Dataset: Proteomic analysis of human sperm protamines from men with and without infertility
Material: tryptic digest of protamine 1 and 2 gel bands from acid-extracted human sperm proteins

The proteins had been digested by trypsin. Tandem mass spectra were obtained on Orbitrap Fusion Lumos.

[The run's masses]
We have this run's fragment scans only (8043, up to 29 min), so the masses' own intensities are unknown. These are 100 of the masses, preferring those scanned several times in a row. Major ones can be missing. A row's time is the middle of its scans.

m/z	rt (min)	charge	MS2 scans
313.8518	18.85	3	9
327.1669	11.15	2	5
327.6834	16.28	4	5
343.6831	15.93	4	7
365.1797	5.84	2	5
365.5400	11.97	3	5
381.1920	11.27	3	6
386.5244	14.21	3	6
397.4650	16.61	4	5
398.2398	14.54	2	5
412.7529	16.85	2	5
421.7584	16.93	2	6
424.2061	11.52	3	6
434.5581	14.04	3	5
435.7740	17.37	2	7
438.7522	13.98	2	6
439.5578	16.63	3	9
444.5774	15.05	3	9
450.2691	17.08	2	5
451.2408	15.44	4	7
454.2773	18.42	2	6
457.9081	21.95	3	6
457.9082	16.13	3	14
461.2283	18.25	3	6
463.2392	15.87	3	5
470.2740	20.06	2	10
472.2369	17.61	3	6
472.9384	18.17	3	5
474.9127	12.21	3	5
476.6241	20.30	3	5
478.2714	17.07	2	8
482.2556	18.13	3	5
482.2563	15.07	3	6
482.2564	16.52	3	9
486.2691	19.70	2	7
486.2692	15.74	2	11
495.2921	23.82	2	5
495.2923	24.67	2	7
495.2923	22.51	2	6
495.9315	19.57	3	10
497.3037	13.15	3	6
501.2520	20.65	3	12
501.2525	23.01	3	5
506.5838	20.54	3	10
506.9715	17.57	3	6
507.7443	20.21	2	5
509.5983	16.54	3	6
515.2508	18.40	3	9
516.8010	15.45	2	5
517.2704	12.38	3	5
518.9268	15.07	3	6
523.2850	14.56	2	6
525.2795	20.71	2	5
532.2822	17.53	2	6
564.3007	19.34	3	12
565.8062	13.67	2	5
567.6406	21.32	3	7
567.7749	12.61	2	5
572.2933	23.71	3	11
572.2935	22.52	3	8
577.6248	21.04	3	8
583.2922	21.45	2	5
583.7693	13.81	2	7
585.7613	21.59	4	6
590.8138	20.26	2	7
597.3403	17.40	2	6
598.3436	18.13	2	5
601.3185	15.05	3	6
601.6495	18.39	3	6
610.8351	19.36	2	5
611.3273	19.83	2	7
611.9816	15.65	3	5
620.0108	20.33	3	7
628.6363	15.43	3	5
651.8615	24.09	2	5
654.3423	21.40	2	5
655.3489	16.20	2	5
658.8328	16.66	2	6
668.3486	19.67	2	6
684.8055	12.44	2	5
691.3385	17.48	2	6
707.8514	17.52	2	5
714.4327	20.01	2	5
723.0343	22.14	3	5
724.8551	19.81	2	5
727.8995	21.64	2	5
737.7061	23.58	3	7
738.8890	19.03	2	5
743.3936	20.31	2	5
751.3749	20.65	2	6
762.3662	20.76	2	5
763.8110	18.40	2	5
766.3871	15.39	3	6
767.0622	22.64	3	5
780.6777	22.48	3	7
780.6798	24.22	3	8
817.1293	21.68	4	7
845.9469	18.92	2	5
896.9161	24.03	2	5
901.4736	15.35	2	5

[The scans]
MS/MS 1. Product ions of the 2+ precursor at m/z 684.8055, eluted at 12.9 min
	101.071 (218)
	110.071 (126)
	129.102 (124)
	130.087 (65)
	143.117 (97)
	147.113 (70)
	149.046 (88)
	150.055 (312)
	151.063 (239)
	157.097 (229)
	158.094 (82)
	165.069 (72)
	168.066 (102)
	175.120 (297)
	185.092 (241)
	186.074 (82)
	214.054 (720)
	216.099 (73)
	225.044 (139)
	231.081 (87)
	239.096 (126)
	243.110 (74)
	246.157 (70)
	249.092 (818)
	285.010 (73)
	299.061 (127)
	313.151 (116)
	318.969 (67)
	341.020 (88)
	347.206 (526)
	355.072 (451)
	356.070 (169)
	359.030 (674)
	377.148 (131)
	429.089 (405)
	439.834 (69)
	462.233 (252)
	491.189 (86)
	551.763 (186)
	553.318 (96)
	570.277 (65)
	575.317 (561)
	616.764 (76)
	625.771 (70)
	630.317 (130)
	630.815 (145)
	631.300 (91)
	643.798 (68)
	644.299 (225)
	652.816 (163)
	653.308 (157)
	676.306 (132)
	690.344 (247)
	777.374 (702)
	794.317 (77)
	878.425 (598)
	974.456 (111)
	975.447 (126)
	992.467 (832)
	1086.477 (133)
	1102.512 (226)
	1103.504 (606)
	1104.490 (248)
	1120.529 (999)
Suggested sequence: TM(+15.99)QNTSDLDTAR
P(correct): 0.99
Lower-ranked matches: n/a
Source protein: Junction plakoglobin (JUP, P14923)
Annotated peaks:
1120.529: y10
992.467: y9
249.092: b2
777.374: y7
1103.504: y10-NH3
878.425: y8
575.317: y5
347.206: y3
175.120: y1
462.233: y4
690.344: y6
185.092: b2-CH4SO
1102.512: y10-H2O
101.071: Q immonium
551.763: y10-H2O++
377.148: b3
975.447: y9-NH3
313.151: b3-CH4SO
974.456: y9-H2O
231.081: b2-H2O
491.189: b4
158.094: y1-NH3
243.110: int. QN
216.099: int. NT
246.157: y2
625.771: y11-NH3++

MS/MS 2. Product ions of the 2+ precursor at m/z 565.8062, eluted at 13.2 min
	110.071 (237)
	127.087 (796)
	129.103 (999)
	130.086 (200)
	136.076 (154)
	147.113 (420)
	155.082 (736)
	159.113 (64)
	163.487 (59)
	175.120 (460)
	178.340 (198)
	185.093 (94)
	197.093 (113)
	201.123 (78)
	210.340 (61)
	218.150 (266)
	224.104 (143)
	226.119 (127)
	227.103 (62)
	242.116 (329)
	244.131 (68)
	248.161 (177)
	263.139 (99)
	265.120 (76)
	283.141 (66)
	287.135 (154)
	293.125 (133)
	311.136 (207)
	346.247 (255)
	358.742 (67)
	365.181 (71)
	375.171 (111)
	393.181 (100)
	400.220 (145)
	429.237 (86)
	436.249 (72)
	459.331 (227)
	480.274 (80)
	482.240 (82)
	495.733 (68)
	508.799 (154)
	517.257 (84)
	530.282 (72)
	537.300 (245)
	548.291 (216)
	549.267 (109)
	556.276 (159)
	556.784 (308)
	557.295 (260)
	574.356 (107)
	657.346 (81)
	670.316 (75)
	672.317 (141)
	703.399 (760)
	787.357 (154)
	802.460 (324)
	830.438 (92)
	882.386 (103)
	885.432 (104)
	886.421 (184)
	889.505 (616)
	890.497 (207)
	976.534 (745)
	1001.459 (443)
Suggested sequence: GPSSVEDIKAK
P(correct): 0.99
Lower-ranked matches: n/a
Source protein: Nucleophosmin (NPM1, P06748)
Annotated peaks:
129.103: y1-H2O
127.087: a2
703.399: y6
976.534: y9
155.082: b2
889.505: y8
147.113: y1
242.116: b3
802.460: y7
218.150: y2
557.295: prec-NH3++
346.247: y3
537.300: y10++
459.331: y4
311.136: b4-H2O
130.086: y1-NH3
224.104: b3-H2O
574.356: y5
185.093: int. PS
201.123: y2-NH3
436.249: y8-H2O++

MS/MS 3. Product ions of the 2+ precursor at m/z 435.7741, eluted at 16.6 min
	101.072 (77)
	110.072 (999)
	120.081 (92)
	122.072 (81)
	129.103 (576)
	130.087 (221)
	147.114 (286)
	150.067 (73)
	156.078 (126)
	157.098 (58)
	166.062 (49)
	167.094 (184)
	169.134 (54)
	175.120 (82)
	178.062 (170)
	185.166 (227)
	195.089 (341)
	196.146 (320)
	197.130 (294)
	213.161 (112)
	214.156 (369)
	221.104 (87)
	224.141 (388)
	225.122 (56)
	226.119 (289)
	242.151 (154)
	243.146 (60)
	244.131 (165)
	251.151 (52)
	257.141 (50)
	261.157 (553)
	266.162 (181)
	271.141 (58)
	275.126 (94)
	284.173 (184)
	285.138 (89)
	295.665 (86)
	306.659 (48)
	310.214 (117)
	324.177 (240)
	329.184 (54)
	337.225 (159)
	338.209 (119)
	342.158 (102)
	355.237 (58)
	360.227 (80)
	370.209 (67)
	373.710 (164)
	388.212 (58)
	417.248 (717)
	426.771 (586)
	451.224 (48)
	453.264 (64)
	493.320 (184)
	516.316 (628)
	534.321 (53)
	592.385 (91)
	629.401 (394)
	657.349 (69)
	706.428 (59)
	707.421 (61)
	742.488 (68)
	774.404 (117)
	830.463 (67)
Suggested sequence: QLIVGVNK
P(correct): 0.99
Lower-ranked matches: n/a
Source protein: Elongation factor 1-alpha 1 (EEF1A1, P68104) (or a close relative)
Annotated peaks:
417.248: y4
516.316: y5
426.771: prec-H2O++
129.103: y1-H2O
261.157: y2
629.401: y6
224.141: b2-H2O
214.156: a2
147.114: y1
185.166: int. IV-CO
130.087: y1-NH3
493.320: b5-H2O
244.131: y2-NH3
337.225: b3-H2O
242.151: b2
338.209: b3-NH3
213.161: int. IV
592.385: b6-H2O
360.227: y3
101.072: a1
742.488: y7
370.209: int. VGVN
243.146: y2-H2O
706.428: b7-H2O
271.141: int. GVN
157.098: int. VG
355.237: b3
225.122: b2-NH3

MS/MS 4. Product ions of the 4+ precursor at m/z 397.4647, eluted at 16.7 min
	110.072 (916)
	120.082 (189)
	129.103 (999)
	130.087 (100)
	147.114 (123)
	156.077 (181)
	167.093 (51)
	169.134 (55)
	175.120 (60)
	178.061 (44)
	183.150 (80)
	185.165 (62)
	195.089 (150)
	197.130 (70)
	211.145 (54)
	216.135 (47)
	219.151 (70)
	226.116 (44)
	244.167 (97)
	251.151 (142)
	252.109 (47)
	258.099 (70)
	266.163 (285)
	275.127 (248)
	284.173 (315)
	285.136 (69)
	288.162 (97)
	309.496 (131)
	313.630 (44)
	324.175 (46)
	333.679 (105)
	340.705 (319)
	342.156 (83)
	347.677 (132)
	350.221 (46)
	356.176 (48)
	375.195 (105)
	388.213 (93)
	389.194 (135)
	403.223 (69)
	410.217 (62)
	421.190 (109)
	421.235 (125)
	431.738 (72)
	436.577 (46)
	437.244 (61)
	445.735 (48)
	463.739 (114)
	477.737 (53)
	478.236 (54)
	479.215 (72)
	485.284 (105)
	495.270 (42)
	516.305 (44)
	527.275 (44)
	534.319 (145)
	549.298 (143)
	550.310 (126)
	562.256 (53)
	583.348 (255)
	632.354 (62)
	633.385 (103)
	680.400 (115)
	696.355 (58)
Suggested sequence: SKGHFHM(+15.99)IVIHHK
P(correct): 0.99
Lower-ranked matches: n/a
Source protein: Semenogelin-2 (SEMG2, Q02383)
Annotated peaks:
129.103: y1-H2O
110.072: H immonium
284.173: y2
266.163: y2-H2O
120.082: F immonium
534.319: y4
347.677: b6++
421.235: y3
147.114: y1
421.190: b7++
633.385: y5
130.087: y1-NH3
388.213: int. IHH
342.156: int. GHF
479.215: int. GHFH
403.223: y3-H2O
410.217: b4
478.236: b8++ isotope
477.737: b8++
216.135: b2
350.221: int. VIH
516.305: y4-H2O
527.275: b9++

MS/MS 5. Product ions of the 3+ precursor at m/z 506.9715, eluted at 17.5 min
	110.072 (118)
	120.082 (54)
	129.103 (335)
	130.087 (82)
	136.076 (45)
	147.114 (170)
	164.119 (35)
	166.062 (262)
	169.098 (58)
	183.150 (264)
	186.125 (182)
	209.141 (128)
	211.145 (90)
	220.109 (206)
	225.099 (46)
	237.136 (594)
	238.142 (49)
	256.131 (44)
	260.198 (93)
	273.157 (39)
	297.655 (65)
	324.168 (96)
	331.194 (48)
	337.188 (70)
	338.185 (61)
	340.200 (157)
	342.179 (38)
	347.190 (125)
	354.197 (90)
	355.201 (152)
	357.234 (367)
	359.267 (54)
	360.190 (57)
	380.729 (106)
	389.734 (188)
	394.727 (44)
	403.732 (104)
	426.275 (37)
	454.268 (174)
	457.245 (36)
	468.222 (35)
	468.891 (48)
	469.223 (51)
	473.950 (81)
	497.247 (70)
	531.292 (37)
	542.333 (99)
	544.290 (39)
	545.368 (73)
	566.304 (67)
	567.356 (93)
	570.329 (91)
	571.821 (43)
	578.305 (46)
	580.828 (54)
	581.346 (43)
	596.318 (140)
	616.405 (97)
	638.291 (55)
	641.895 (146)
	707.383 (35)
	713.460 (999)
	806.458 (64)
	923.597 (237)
Suggested sequence: VHSSGKPIPASVVLK
P(correct): 0.99
Lower-ranked matches: n/a
Source protein: A-kinase anchor protein 4 (AKAP4, Q5JQC9)
Annotated peaks:
713.460: y7
237.136: b2
357.234: y7++
129.103: y1-H2O
183.150: int. PI-CO
923.597: y9
186.125: int. GK
454.268: int. PASVV
147.114: y1
355.201: int. PASV
641.895: y13++
596.318: b6
209.141: a2
347.190: b7++
110.072: H immonium
403.732: b8++
616.405: y6
324.168: b3
260.198: y2
567.356: int. PASVVL
211.145: int. PI
130.087: y1-NH3
473.950: y14+++
545.368: y5
806.458: b8
338.185: b7-H2O++
169.098: int. PA
360.190: int. SSGK
580.828: b12++
359.267: y3
225.099: int. HS
578.305: b6-H2O
394.727: b8-H2O++
256.131: int. PAS
571.821: b12-H2O++
273.157: int. SGK
531.292: b11++
468.222: b5

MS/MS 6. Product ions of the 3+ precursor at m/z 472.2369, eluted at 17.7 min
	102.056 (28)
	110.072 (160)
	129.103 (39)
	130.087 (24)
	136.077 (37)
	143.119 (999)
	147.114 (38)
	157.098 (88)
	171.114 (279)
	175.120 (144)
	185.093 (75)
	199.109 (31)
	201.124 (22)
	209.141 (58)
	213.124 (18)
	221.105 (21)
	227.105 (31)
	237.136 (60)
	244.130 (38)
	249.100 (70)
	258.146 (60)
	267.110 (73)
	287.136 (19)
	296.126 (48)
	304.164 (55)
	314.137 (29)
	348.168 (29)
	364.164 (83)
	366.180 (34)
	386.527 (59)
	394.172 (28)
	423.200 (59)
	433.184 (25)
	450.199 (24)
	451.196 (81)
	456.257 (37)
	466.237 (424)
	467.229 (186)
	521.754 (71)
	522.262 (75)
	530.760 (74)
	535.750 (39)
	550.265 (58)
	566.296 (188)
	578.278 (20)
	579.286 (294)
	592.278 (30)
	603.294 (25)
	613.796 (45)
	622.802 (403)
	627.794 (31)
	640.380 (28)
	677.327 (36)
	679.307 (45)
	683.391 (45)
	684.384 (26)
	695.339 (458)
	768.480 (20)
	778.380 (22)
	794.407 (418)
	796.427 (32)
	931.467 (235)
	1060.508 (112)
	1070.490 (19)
Suggested sequence: GLSPEHVEVYER
P(correct): 0.99
Lower-ranked matches: n/a
Source protein: Protamine-2 (PRM2, P04554)
Annotated peaks:
143.119: a2
695.339: y5
466.237: y7++
794.407: y6
622.802: y10++
579.286: y9++
171.114: b2
931.467: y7
566.296: y4
467.229: y3
110.072: H immonium
175.120: y1
1060.508: y8
157.098: int. SP-CO
364.164: int. PEH
451.196: int. SPEH
185.093: int. SP
530.760: y8++
267.110: int. EH
521.754: y8-H2O++
249.100: int. EH-H2O
258.146: b3
237.136: int. HV
386.527: y9+++
209.141: int. HV-CO
304.164: y2
296.126: int. SPE-H2O
613.796: y10-H2O++
136.077: Y immonium
677.327: y5-H2O
366.180: int. EHV
199.109: int. PE-CO
227.105: int. PE
592.278: int. PEHVE
348.168: int. EHV-H2O
314.137: int. SPE
102.056: E immonium
603.294: b6-H2O
450.199: y3-NH3
201.124: int. LS
287.136: y2-NH3

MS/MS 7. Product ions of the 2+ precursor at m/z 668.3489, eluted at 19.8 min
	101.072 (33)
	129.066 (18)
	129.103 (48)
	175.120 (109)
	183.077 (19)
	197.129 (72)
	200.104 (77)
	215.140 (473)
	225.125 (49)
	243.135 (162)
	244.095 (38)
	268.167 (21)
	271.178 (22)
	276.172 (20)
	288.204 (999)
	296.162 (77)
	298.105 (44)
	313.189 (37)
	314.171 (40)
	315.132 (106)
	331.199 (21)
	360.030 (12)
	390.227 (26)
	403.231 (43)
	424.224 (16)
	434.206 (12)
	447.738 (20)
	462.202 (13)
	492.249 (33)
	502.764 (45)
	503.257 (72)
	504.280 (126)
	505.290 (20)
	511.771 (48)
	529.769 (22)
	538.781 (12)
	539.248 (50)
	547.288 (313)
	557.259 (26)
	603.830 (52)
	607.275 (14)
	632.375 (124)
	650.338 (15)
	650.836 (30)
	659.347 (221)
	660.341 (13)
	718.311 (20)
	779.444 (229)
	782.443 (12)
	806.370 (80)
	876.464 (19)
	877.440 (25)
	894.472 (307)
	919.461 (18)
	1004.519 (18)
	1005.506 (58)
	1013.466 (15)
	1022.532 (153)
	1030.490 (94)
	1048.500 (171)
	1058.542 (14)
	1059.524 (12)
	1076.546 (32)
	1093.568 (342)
Suggested sequence: EIAQDFKTDLR
P(correct): 0.99
Lower-ranked matches: n/a
Source protein: Histone H3.3 (H3-3A, P84243) (or a close relative)
Annotated peaks:
288.204: y2
215.140: a2
1093.568: y9
547.288: y9++
894.472: y7
779.444: y6
659.347: prec-H2O++
1048.500: b9
243.135: b2
1022.532: y8
504.280: y4
632.375: y5
175.120: y1
315.132: int. AQD
1030.490: b9-H2O
200.104: int. AQ
296.162: b3-H2O
503.257: y8-NH3++
1005.506: y8-NH3
603.830: y10++
539.248: b5-H2O
225.125: b2-H2O
511.771: y8++
502.764: y8-H2O++
403.231: y3
314.171: b3
244.095: int. QD
313.189: int. IAQ
101.072: Q immonium
492.249: int. DFKT
1076.546: y9-NH3
390.227: y6++
557.259: b5
877.440: y7-NH3
271.178: y2-NH3
276.172: int. FK
447.738: y7++
876.464: y7-H2O
1004.519: y8-H2O
424.224: b4-H2O
462.202: int. AQDF

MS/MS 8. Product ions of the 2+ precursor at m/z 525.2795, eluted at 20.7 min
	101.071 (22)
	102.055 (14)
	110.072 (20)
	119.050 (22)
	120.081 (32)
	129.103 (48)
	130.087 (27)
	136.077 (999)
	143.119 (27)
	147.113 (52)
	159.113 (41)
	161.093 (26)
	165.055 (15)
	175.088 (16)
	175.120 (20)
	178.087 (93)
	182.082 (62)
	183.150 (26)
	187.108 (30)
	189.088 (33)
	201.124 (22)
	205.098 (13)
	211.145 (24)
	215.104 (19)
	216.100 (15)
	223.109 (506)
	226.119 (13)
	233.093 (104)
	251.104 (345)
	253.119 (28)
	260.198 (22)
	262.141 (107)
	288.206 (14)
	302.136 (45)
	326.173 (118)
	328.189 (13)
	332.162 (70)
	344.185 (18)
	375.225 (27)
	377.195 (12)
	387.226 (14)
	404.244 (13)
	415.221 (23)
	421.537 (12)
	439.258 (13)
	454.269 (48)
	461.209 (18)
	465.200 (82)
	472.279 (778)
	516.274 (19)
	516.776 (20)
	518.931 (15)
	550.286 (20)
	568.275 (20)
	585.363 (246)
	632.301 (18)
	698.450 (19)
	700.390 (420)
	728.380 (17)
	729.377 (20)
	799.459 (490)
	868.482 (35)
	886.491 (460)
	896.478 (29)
Suggested sequence: YSVDIPLDK
P(correct): 0.99
Lower-ranked matches: n/a
Source protein: Large ribosomal subunit protein eL27 (RPL27, P61353)
Annotated peaks:
136.077: Y immonium
472.279: y4
223.109: a2
799.459: y7
886.491: y8
700.390: y6
251.104: b2
585.363: y5
326.173: int. DIP
262.141: y2
233.093: b2-H2O
465.200: b4
332.162: b3-H2O
147.113: y1
129.103: y1-H2O
454.269: y4-H2O
302.136: int. SVD
159.113: int. SV-CO
868.482: y8-H2O
187.108: int. SV
130.087: y1-NH3
375.225: y3
183.150: int. IP-CO
211.145: int. IP
415.221: int. SVDI
516.776: prec-H2O++ isotope
215.104: int. VD
516.274: prec-H2O++
439.258: int. DIPL
328.189: int. VDI

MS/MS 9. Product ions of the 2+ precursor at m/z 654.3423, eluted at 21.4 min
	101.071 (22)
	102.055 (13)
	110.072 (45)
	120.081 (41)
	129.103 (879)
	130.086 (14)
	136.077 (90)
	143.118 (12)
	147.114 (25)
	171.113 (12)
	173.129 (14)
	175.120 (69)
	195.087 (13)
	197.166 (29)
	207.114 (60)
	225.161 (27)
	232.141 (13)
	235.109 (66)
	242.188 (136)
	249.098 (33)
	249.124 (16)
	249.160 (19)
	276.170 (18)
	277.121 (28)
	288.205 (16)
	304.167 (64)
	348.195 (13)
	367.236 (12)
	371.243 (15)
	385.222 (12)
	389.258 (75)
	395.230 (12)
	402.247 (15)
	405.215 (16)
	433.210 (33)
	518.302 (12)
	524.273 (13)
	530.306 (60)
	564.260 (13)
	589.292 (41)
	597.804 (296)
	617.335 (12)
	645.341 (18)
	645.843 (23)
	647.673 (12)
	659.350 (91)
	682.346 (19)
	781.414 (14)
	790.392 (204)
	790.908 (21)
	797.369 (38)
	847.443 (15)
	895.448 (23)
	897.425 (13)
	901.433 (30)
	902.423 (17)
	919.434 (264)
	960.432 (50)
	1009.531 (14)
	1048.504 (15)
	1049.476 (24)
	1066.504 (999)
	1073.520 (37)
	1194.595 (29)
Suggested sequence: IKFEMEQNLR
P(correct): 0.99
Lower-ranked matches: n/a
Source protein: Keratin, type I cytoskeletal 9 (KRT9, P35527) (or a close relative), a common contaminant
Annotated peaks:
1066.504: y8
597.804: y9++
919.434: y7
790.392: y6
242.188: b2
659.350: y5
389.258: b3
175.120: y1
530.306: y4
120.081: F immonium
589.292: y9-NH3++
1194.595: y9
277.121: int. FE
225.161: b2-NH3
1049.476: y8-NH3
645.843: prec-H2O++ isotope
101.071: Q immonium
645.341: prec-H2O++
276.170: int. KF
249.124: int. FE-CO
288.205: y2
405.215: int. KFE
371.243: b3-H2O
402.247: y3
102.055: E immonium
385.222: y3-NH3
518.302: b4

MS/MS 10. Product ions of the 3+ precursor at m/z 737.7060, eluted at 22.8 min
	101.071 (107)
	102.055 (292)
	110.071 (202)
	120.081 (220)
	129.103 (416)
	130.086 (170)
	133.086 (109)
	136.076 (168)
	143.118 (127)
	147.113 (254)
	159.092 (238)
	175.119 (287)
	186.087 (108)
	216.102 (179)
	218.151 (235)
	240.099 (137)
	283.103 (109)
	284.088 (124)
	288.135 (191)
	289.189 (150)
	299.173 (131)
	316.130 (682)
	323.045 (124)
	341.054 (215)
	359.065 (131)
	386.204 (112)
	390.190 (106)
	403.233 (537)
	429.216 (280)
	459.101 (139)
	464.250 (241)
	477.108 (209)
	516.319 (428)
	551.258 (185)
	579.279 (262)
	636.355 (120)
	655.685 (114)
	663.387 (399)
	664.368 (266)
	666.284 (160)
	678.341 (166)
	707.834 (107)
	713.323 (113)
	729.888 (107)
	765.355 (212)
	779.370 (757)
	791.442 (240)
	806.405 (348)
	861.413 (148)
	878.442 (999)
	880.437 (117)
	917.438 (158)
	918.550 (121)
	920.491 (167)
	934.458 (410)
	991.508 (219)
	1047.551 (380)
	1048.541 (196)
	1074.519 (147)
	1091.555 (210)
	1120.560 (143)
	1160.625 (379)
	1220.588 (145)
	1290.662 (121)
Suggested sequence: LGEHNIDVLEGNEQFINAAK
P(correct): 0.99
Lower-ranked matches: n/a
Source protein: Trypsin (P00761, Sus scrofa), a common contaminant
Annotated peaks:
878.442: b8
779.370: b7
403.233: y4
516.319: y5
129.103: y1-H2O
663.387: y6
102.055: E immonium
147.113: y1
791.442: y7
218.151: y2
120.081: F immonium
991.508: b9
1091.555: y10
110.071: H immonium
551.258: b5
130.086: y1-NH3
920.491: y8
289.189: y3
861.413: b8-NH3
1074.519: y10-NH3
1220.588: y11
1120.560: b10
299.173: int. INA
143.118: a2
386.204: y4-NH3
186.087: int. NA
101.071: Q immonium
390.190: b7++

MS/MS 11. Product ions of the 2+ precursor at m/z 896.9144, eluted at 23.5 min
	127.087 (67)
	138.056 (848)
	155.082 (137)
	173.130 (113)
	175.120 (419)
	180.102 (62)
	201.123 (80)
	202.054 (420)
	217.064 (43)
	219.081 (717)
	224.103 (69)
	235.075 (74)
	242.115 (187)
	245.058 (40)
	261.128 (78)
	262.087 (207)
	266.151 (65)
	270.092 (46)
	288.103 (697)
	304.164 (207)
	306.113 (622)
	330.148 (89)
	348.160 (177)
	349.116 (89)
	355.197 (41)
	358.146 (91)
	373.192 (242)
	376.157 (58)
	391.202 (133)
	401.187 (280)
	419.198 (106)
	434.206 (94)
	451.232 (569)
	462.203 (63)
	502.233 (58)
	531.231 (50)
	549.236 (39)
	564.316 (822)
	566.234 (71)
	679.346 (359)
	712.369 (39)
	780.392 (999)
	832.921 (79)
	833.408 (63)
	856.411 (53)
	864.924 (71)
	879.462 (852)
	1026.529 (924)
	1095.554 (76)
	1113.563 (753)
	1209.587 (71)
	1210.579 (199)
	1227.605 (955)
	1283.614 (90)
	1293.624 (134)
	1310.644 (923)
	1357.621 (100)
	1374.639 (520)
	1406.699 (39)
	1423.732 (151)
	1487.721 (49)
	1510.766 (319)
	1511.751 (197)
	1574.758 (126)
Suggested sequence: AM(+15.99)SIM(+15.99)NSFVTDIFER
P(correct): 0.99
Lower-ranked matches: n/a
Source protein: Histone H2B type 1-A (H2BC1, Q96A08)
Annotated peaks:
780.392: y6
1227.605: y10
1026.529: y8
1310.644: y11-CH4SO
879.462: y7
564.316: y4
1113.563: y9
219.081: b2
288.103: b3-H2O
306.113: b3
451.232: y3
1374.639: y11
175.120: y1
679.346: y5
1510.766: y13-CH4SO
401.187: b4-H2O
262.087: int. M(+15.99)N
304.164: y2
1210.579: y10-NH3
242.115: b3-CH4SO
348.160: int. M(+15.99)SI
1423.732: y12-CH4SO
155.082: b2-CH4SO
391.202: a4
1574.758: y13
173.130: int. SI-CO
419.198: b4
1357.621: y11-NH3
434.206: y3-NH3
349.116: int. M(+15.99)NS
330.148: int. M(+15.99)SI-H2O
201.123: int. SI
261.128: int. IM(+15.99)
1095.554: y9-H2O
235.075: int. M(+15.99)S
864.924: prec-CH4SO++
566.234: b5
1209.587: y10-H2O
462.203: int. SIM(+15.99)N
502.233: b5-CH4SO
1487.721: y12
217.064: int. M(+15.99)S-H2O
355.197: b4-CH4SO

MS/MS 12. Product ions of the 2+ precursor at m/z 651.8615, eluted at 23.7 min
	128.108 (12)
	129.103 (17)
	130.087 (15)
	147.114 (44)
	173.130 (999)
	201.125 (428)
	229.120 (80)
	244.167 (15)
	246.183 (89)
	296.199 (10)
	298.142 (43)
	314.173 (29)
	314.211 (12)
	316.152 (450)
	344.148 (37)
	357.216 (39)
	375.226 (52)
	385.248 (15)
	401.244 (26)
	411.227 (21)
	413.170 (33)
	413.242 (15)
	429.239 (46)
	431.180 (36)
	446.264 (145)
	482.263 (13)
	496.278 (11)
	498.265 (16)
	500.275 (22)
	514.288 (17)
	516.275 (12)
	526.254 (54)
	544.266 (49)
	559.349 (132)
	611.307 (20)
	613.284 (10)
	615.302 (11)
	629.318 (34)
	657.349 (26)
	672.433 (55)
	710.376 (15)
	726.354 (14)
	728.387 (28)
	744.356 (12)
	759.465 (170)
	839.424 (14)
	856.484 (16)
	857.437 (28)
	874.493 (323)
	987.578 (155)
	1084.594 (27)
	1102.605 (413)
Suggested sequence: SLDLDSIIAEVK
P(correct): 0.99
Lower-ranked matches: n/a
Source protein: Keratin, type II cytoskeletal 1 (KRT1, P04264) (or a close relative), a common contaminant
Annotated peaks:
173.130: a2
316.152: b3
201.125: b2
1102.605: y10
874.493: y8
759.465: y7
987.578: y9
446.264: y4
559.349: y5
246.183: y2
229.120: int. LD
672.433: y6
526.254: b5-H2O
375.226: y3
544.266: b5
429.239: b4
147.114: y1
298.142: b3-H2O
357.216: y3-H2O
344.148: int. DLD
431.180: int. DLDS
314.173: int. IAE
1084.594: y10-H2O
401.244: a4
411.227: b4-H2O
129.103: y1-H2O
856.484: y8-H2O
385.248: int. SIIA
130.087: y1-NH3
413.242: int. IAEV
314.211: int. SII
296.199: int. SII-H2O
613.284: b6-H2O

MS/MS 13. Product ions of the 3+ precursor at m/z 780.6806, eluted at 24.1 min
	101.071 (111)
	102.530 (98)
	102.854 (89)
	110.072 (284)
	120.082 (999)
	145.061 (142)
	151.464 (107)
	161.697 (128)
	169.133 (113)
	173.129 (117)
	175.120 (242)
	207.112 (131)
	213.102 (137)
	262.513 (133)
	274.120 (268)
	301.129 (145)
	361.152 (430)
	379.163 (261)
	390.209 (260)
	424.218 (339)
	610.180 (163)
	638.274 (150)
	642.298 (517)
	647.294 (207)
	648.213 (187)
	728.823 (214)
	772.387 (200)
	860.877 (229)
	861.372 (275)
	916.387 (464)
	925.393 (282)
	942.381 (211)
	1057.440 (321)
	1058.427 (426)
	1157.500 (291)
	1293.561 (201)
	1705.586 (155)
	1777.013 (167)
Suggested sequence: GSFSIQYTYHVDANDHDQSR
P(correct): 0.90
Lower-ranked matches: n/a
Source protein: Semenogelin-1 (SEMG1, P04279)
Annotated peaks:
120.082: F immonium
642.298: y5
916.387: y15-NH3++
361.152: b4-H2O
1057.440: y9
110.072: H immonium
925.393: y8-NH3
861.372: y14++ isotope
274.120: b3-H2O
379.163: b4
390.209: y3
175.120: y1
860.877: y14++
728.823: y12++
647.294: y11++
1293.561: y11
638.274: y11-H2O++
301.129: int. YH
145.061: b2
101.071: Q immonium

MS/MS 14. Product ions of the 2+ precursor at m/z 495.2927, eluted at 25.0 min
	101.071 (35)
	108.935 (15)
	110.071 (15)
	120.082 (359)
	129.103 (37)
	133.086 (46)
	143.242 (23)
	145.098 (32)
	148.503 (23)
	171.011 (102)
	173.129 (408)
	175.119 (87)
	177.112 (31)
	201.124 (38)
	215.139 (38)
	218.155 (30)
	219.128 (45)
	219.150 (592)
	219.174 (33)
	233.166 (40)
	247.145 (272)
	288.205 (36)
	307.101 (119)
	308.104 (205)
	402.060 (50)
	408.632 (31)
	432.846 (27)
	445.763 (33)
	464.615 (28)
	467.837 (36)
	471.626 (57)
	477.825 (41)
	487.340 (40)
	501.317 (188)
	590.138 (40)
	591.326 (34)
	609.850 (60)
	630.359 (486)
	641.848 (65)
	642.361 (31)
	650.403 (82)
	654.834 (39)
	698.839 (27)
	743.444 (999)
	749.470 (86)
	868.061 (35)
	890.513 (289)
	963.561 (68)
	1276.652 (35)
Suggested sequence: VFLENVIR
P(correct): 0.99
Lower-ranked matches: n/a
Source protein: Histone H4 (H4C1, P62805)
Annotated peaks:
743.444: y6
219.150: a2
630.359: y5
120.082: F immonium
890.513: y7
247.145: b2
501.317: y4
175.119: y1
288.205: y2
445.763: y7++

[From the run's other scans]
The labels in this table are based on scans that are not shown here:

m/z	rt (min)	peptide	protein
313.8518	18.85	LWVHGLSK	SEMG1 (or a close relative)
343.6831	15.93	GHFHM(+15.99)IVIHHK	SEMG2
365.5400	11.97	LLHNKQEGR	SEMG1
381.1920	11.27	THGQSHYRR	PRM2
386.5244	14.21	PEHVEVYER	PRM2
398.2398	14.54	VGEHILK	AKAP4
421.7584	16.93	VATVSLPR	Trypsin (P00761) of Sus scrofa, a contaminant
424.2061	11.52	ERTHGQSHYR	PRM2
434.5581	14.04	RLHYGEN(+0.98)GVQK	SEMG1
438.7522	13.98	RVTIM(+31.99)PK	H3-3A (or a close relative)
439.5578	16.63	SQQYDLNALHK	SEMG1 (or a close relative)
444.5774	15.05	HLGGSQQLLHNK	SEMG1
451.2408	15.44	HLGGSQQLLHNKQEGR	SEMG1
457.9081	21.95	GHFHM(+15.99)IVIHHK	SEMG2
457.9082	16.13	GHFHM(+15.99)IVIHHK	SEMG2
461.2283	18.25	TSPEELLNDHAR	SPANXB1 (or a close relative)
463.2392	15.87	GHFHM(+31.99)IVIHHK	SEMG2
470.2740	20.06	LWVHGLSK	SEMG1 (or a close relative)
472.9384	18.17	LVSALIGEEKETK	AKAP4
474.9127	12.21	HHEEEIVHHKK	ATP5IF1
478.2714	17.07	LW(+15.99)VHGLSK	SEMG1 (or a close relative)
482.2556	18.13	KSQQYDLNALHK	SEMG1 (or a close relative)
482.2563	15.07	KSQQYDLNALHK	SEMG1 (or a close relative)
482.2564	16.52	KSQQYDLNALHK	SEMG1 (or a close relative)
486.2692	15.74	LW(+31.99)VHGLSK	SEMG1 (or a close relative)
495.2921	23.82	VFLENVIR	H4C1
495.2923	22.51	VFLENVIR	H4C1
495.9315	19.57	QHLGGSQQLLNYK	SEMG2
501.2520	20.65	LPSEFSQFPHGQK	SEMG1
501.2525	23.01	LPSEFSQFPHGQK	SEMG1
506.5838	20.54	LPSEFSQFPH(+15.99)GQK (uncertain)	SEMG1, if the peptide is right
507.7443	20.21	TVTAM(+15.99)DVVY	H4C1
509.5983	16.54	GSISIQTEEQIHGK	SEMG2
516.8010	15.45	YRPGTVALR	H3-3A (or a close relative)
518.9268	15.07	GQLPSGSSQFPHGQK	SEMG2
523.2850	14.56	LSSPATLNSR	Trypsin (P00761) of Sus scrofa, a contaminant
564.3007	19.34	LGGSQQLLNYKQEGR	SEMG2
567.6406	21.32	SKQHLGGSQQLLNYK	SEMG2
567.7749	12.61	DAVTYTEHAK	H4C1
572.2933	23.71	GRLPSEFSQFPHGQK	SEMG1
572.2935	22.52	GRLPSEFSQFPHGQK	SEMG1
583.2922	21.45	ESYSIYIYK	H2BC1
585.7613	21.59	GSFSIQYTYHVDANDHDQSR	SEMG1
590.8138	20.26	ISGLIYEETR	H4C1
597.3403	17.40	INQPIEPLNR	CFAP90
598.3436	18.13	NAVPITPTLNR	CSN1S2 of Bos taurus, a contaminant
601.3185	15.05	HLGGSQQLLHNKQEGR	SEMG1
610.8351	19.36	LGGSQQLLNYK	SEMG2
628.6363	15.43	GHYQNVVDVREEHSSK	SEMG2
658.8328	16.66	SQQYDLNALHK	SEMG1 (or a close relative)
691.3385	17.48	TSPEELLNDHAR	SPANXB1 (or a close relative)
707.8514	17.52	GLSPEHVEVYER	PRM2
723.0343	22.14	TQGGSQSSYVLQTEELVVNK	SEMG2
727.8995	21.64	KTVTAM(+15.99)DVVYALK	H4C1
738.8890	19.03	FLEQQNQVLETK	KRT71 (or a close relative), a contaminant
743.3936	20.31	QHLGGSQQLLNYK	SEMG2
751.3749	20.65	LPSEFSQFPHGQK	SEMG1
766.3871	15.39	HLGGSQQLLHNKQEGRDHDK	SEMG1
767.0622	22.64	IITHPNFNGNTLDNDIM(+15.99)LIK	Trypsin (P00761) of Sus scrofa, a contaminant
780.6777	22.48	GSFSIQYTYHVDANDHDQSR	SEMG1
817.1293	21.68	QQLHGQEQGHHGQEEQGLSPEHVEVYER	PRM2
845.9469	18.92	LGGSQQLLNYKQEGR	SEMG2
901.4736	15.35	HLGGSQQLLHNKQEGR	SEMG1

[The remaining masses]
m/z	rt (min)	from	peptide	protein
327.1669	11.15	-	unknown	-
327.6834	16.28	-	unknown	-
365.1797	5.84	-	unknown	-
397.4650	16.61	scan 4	SKGHFHM(+15.99)IVIHHK	SEMG2
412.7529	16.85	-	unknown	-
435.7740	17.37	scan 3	QLIVGVNK	EEF1A1 (or a close relative)
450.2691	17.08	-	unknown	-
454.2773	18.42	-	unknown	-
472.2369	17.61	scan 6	GLSPEHVEVYER	PRM2
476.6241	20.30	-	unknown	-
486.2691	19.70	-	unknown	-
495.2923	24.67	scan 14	VFLENVIR	H4C1
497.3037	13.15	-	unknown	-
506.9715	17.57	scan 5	VHSSGKPIPASVVLK	AKAP4
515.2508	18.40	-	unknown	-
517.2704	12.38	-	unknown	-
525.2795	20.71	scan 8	YSVDIPLDK	RPL27
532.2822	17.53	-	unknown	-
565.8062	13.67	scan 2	GPSSVEDIKAK	NPM1
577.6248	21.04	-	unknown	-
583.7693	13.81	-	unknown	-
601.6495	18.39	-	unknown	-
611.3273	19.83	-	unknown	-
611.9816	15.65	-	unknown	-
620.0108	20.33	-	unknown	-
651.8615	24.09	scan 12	SLDLDSIIAEVK	KRT1 (or a close relative), a contaminant
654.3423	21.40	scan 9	IKFEMEQNLR	KRT9 (or a close relative), a contaminant
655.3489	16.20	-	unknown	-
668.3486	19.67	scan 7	EIAQDFKTDLR	H3-3A (or a close relative)
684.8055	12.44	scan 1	TM(+15.99)QNTSDLDTAR	JUP
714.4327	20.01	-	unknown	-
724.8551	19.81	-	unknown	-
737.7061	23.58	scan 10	LGEHNIDVLEGNEQFINAAK	Trypsin (P00761) of Sus scrofa, a contaminant
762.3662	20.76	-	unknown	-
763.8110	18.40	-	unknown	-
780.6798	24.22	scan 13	GSFSIQYTYHVDANDHDQSR	SEMG1
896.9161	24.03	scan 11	AM(+15.99)SIM(+15.99)NSFVTDIFER	H2BC1

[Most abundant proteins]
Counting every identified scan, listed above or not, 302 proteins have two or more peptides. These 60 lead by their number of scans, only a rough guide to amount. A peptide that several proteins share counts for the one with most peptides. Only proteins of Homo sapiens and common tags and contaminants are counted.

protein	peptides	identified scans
Semenogelin-1 (SEMG1, P04279)	119	602
Semenogelin-2 (SEMG2, Q02383)	84	358
Histone H4 (H4C1, P62805)	22	116
Keratin, type II cytoskeletal 1 (KRT1, P04264), a common contaminant	40	95
A-kinase anchor protein 4 (AKAP4, Q5JQC9)	37	84
Protamine-2 (PRM2, P04554)	15	77
Histone H2A type 1-A (H2AC1, Q96QV6)	28	73
Histone H2B type 1-A (H2BC1, Q96A08)	21	69
Keratin, type I cytoskeletal 10 (KRT10, P13645), a common contaminant	30	66
Trypsin (P00761, Sus scrofa), a common contaminant	21	66
Keratin, type I cytoskeletal 9 (KRT9, P35527), a common contaminant	25	61
Keratin, type II cytoskeletal 2 epidermal (KRT2, P35908), a common contaminant	28	53
Cathelicidin antimicrobial peptide (CAMP, P49913)	18	49
Histone H1t (H1-6, P22492)	17	47
Heat shock-related 70 kDa protein 2 (HSPA2, P54652)	21	37
Histone H3.3 (H3-3A, P84243)	9	35
Sperm protein associated with the nucleus on the X chromosome B1 (SPANXB1, Q9NS25)	8	35
Keratin, type II cuticular Hb3 (KRT83, P78385), a common contaminant	18	32
Phospholipid hydroperoxide glutathione peroxidase GPX4 (GPX4, P36969)	14	30
A-kinase anchor protein 3 (AKAP3, O75969)	18	28
Cytochrome c oxidase subunit 5B, mitochondrial (COX5B, P10606)	13	25
10 kDa heat shock protein, mitochondrial (HSPE1, P61604)	10	25
Beta-lactoglobulin (LGB, P02754, Bos taurus), a common contaminant	9	25
Cytochrome c (CYCS, P99999)	8	23
ATPase inhibitor, mitochondrial (ATP5IF1, Q9UII2)	6	19
Elongation factor 1-alpha 1 (EEF1A1, P68104) (or a close relative)	14	18
Tubulin beta-4B chain (TUBB4B, P68371)	11	18
Ferritin, mitochondrial (FTMT, Q8N4E7)	8	18
Prolactin-inducible protein (PIP, P12273)	8	17
Sperm protein associated with the nucleus on the X chromosome C (SPANXC, Q9NY87) (or a close relative)	3	17
Junction plakoglobin (JUP, P14923)	11	16
Lactotransferrin (LTF, P02788)	11	16
Ropporin-1A (ROPN1, Q9HAT0)	8	16
Protein FAM209A (FAM209A, Q5JX71)	7	16
Ferritin heavy chain (FTH1, P02794)	6	16
Keratin, type I cytoskeletal 16 (KRT16, P08779), a common contaminant	13	15
Actin, cytoplasmic 2 (ACTG1, P63261) (or a close relative)	9	15
Histone H2A.Z (H2AZ1, P0C0S5) (or a close relative)	2	15
IQ domain-containing protein N (IQCN, Q9H0B3)	11	14
Endoplasmin (HSP90B1, P14625)	9	14
Testis-specific H1 histone (H1-7, Q75WM6)	6	14
Cytochrome b-c1 complex subunit 7 (UQCRB, P14927)	6	13
Keratin, type II cytoskeletal 5 (KRT5, P13647), a common contaminant	10	12
Calmodulin-1 (CALM1, P0DP23)	8	12
Keratin, type II cytoskeletal 6A (KRT6A, P02538), a common contaminant	8	12
Sperm equatorial segment protein 1 (SPESP1, Q6UW49)	7	12
Keratin, type II cuticular Hb5 (KRT85, P78386), a common contaminant	7	12
Protein disulfide-isomerase A3 (PDIA3, P30101)	9	11
Tubulin alpha-1A chain (TUBA1A, Q71U36) (or a close relative)	9	11
Small ribosomal subunit protein uS15 (RPS13, P62277)	8	11
Small ribosomal subunit protein uS17 (RPS11, P62280)	8	11
Profilin-1 (PFN1, P07737)	7	11
Single-stranded DNA-binding protein, mitochondrial (SSBP1, Q04837)	7	11
Beta-casein (CSN2, P02666, Bos taurus), a common contaminant	5	11
Phosphoglycerate kinase 2 (PGK2, P07205)	9	10
Small ribosomal subunit protein uS13 (RPS18, P62269)	8	10
Clusterin (CLU, P10909)	8	10
High mobility group protein B4 (HMGB4, Q8WW32)	8	10
Large ribosomal subunit protein uL24 (RPL26, P61254)	8	10
Calcium-binding tyrosine phosphorylation-regulated protein (CABYR, O75952)	7	10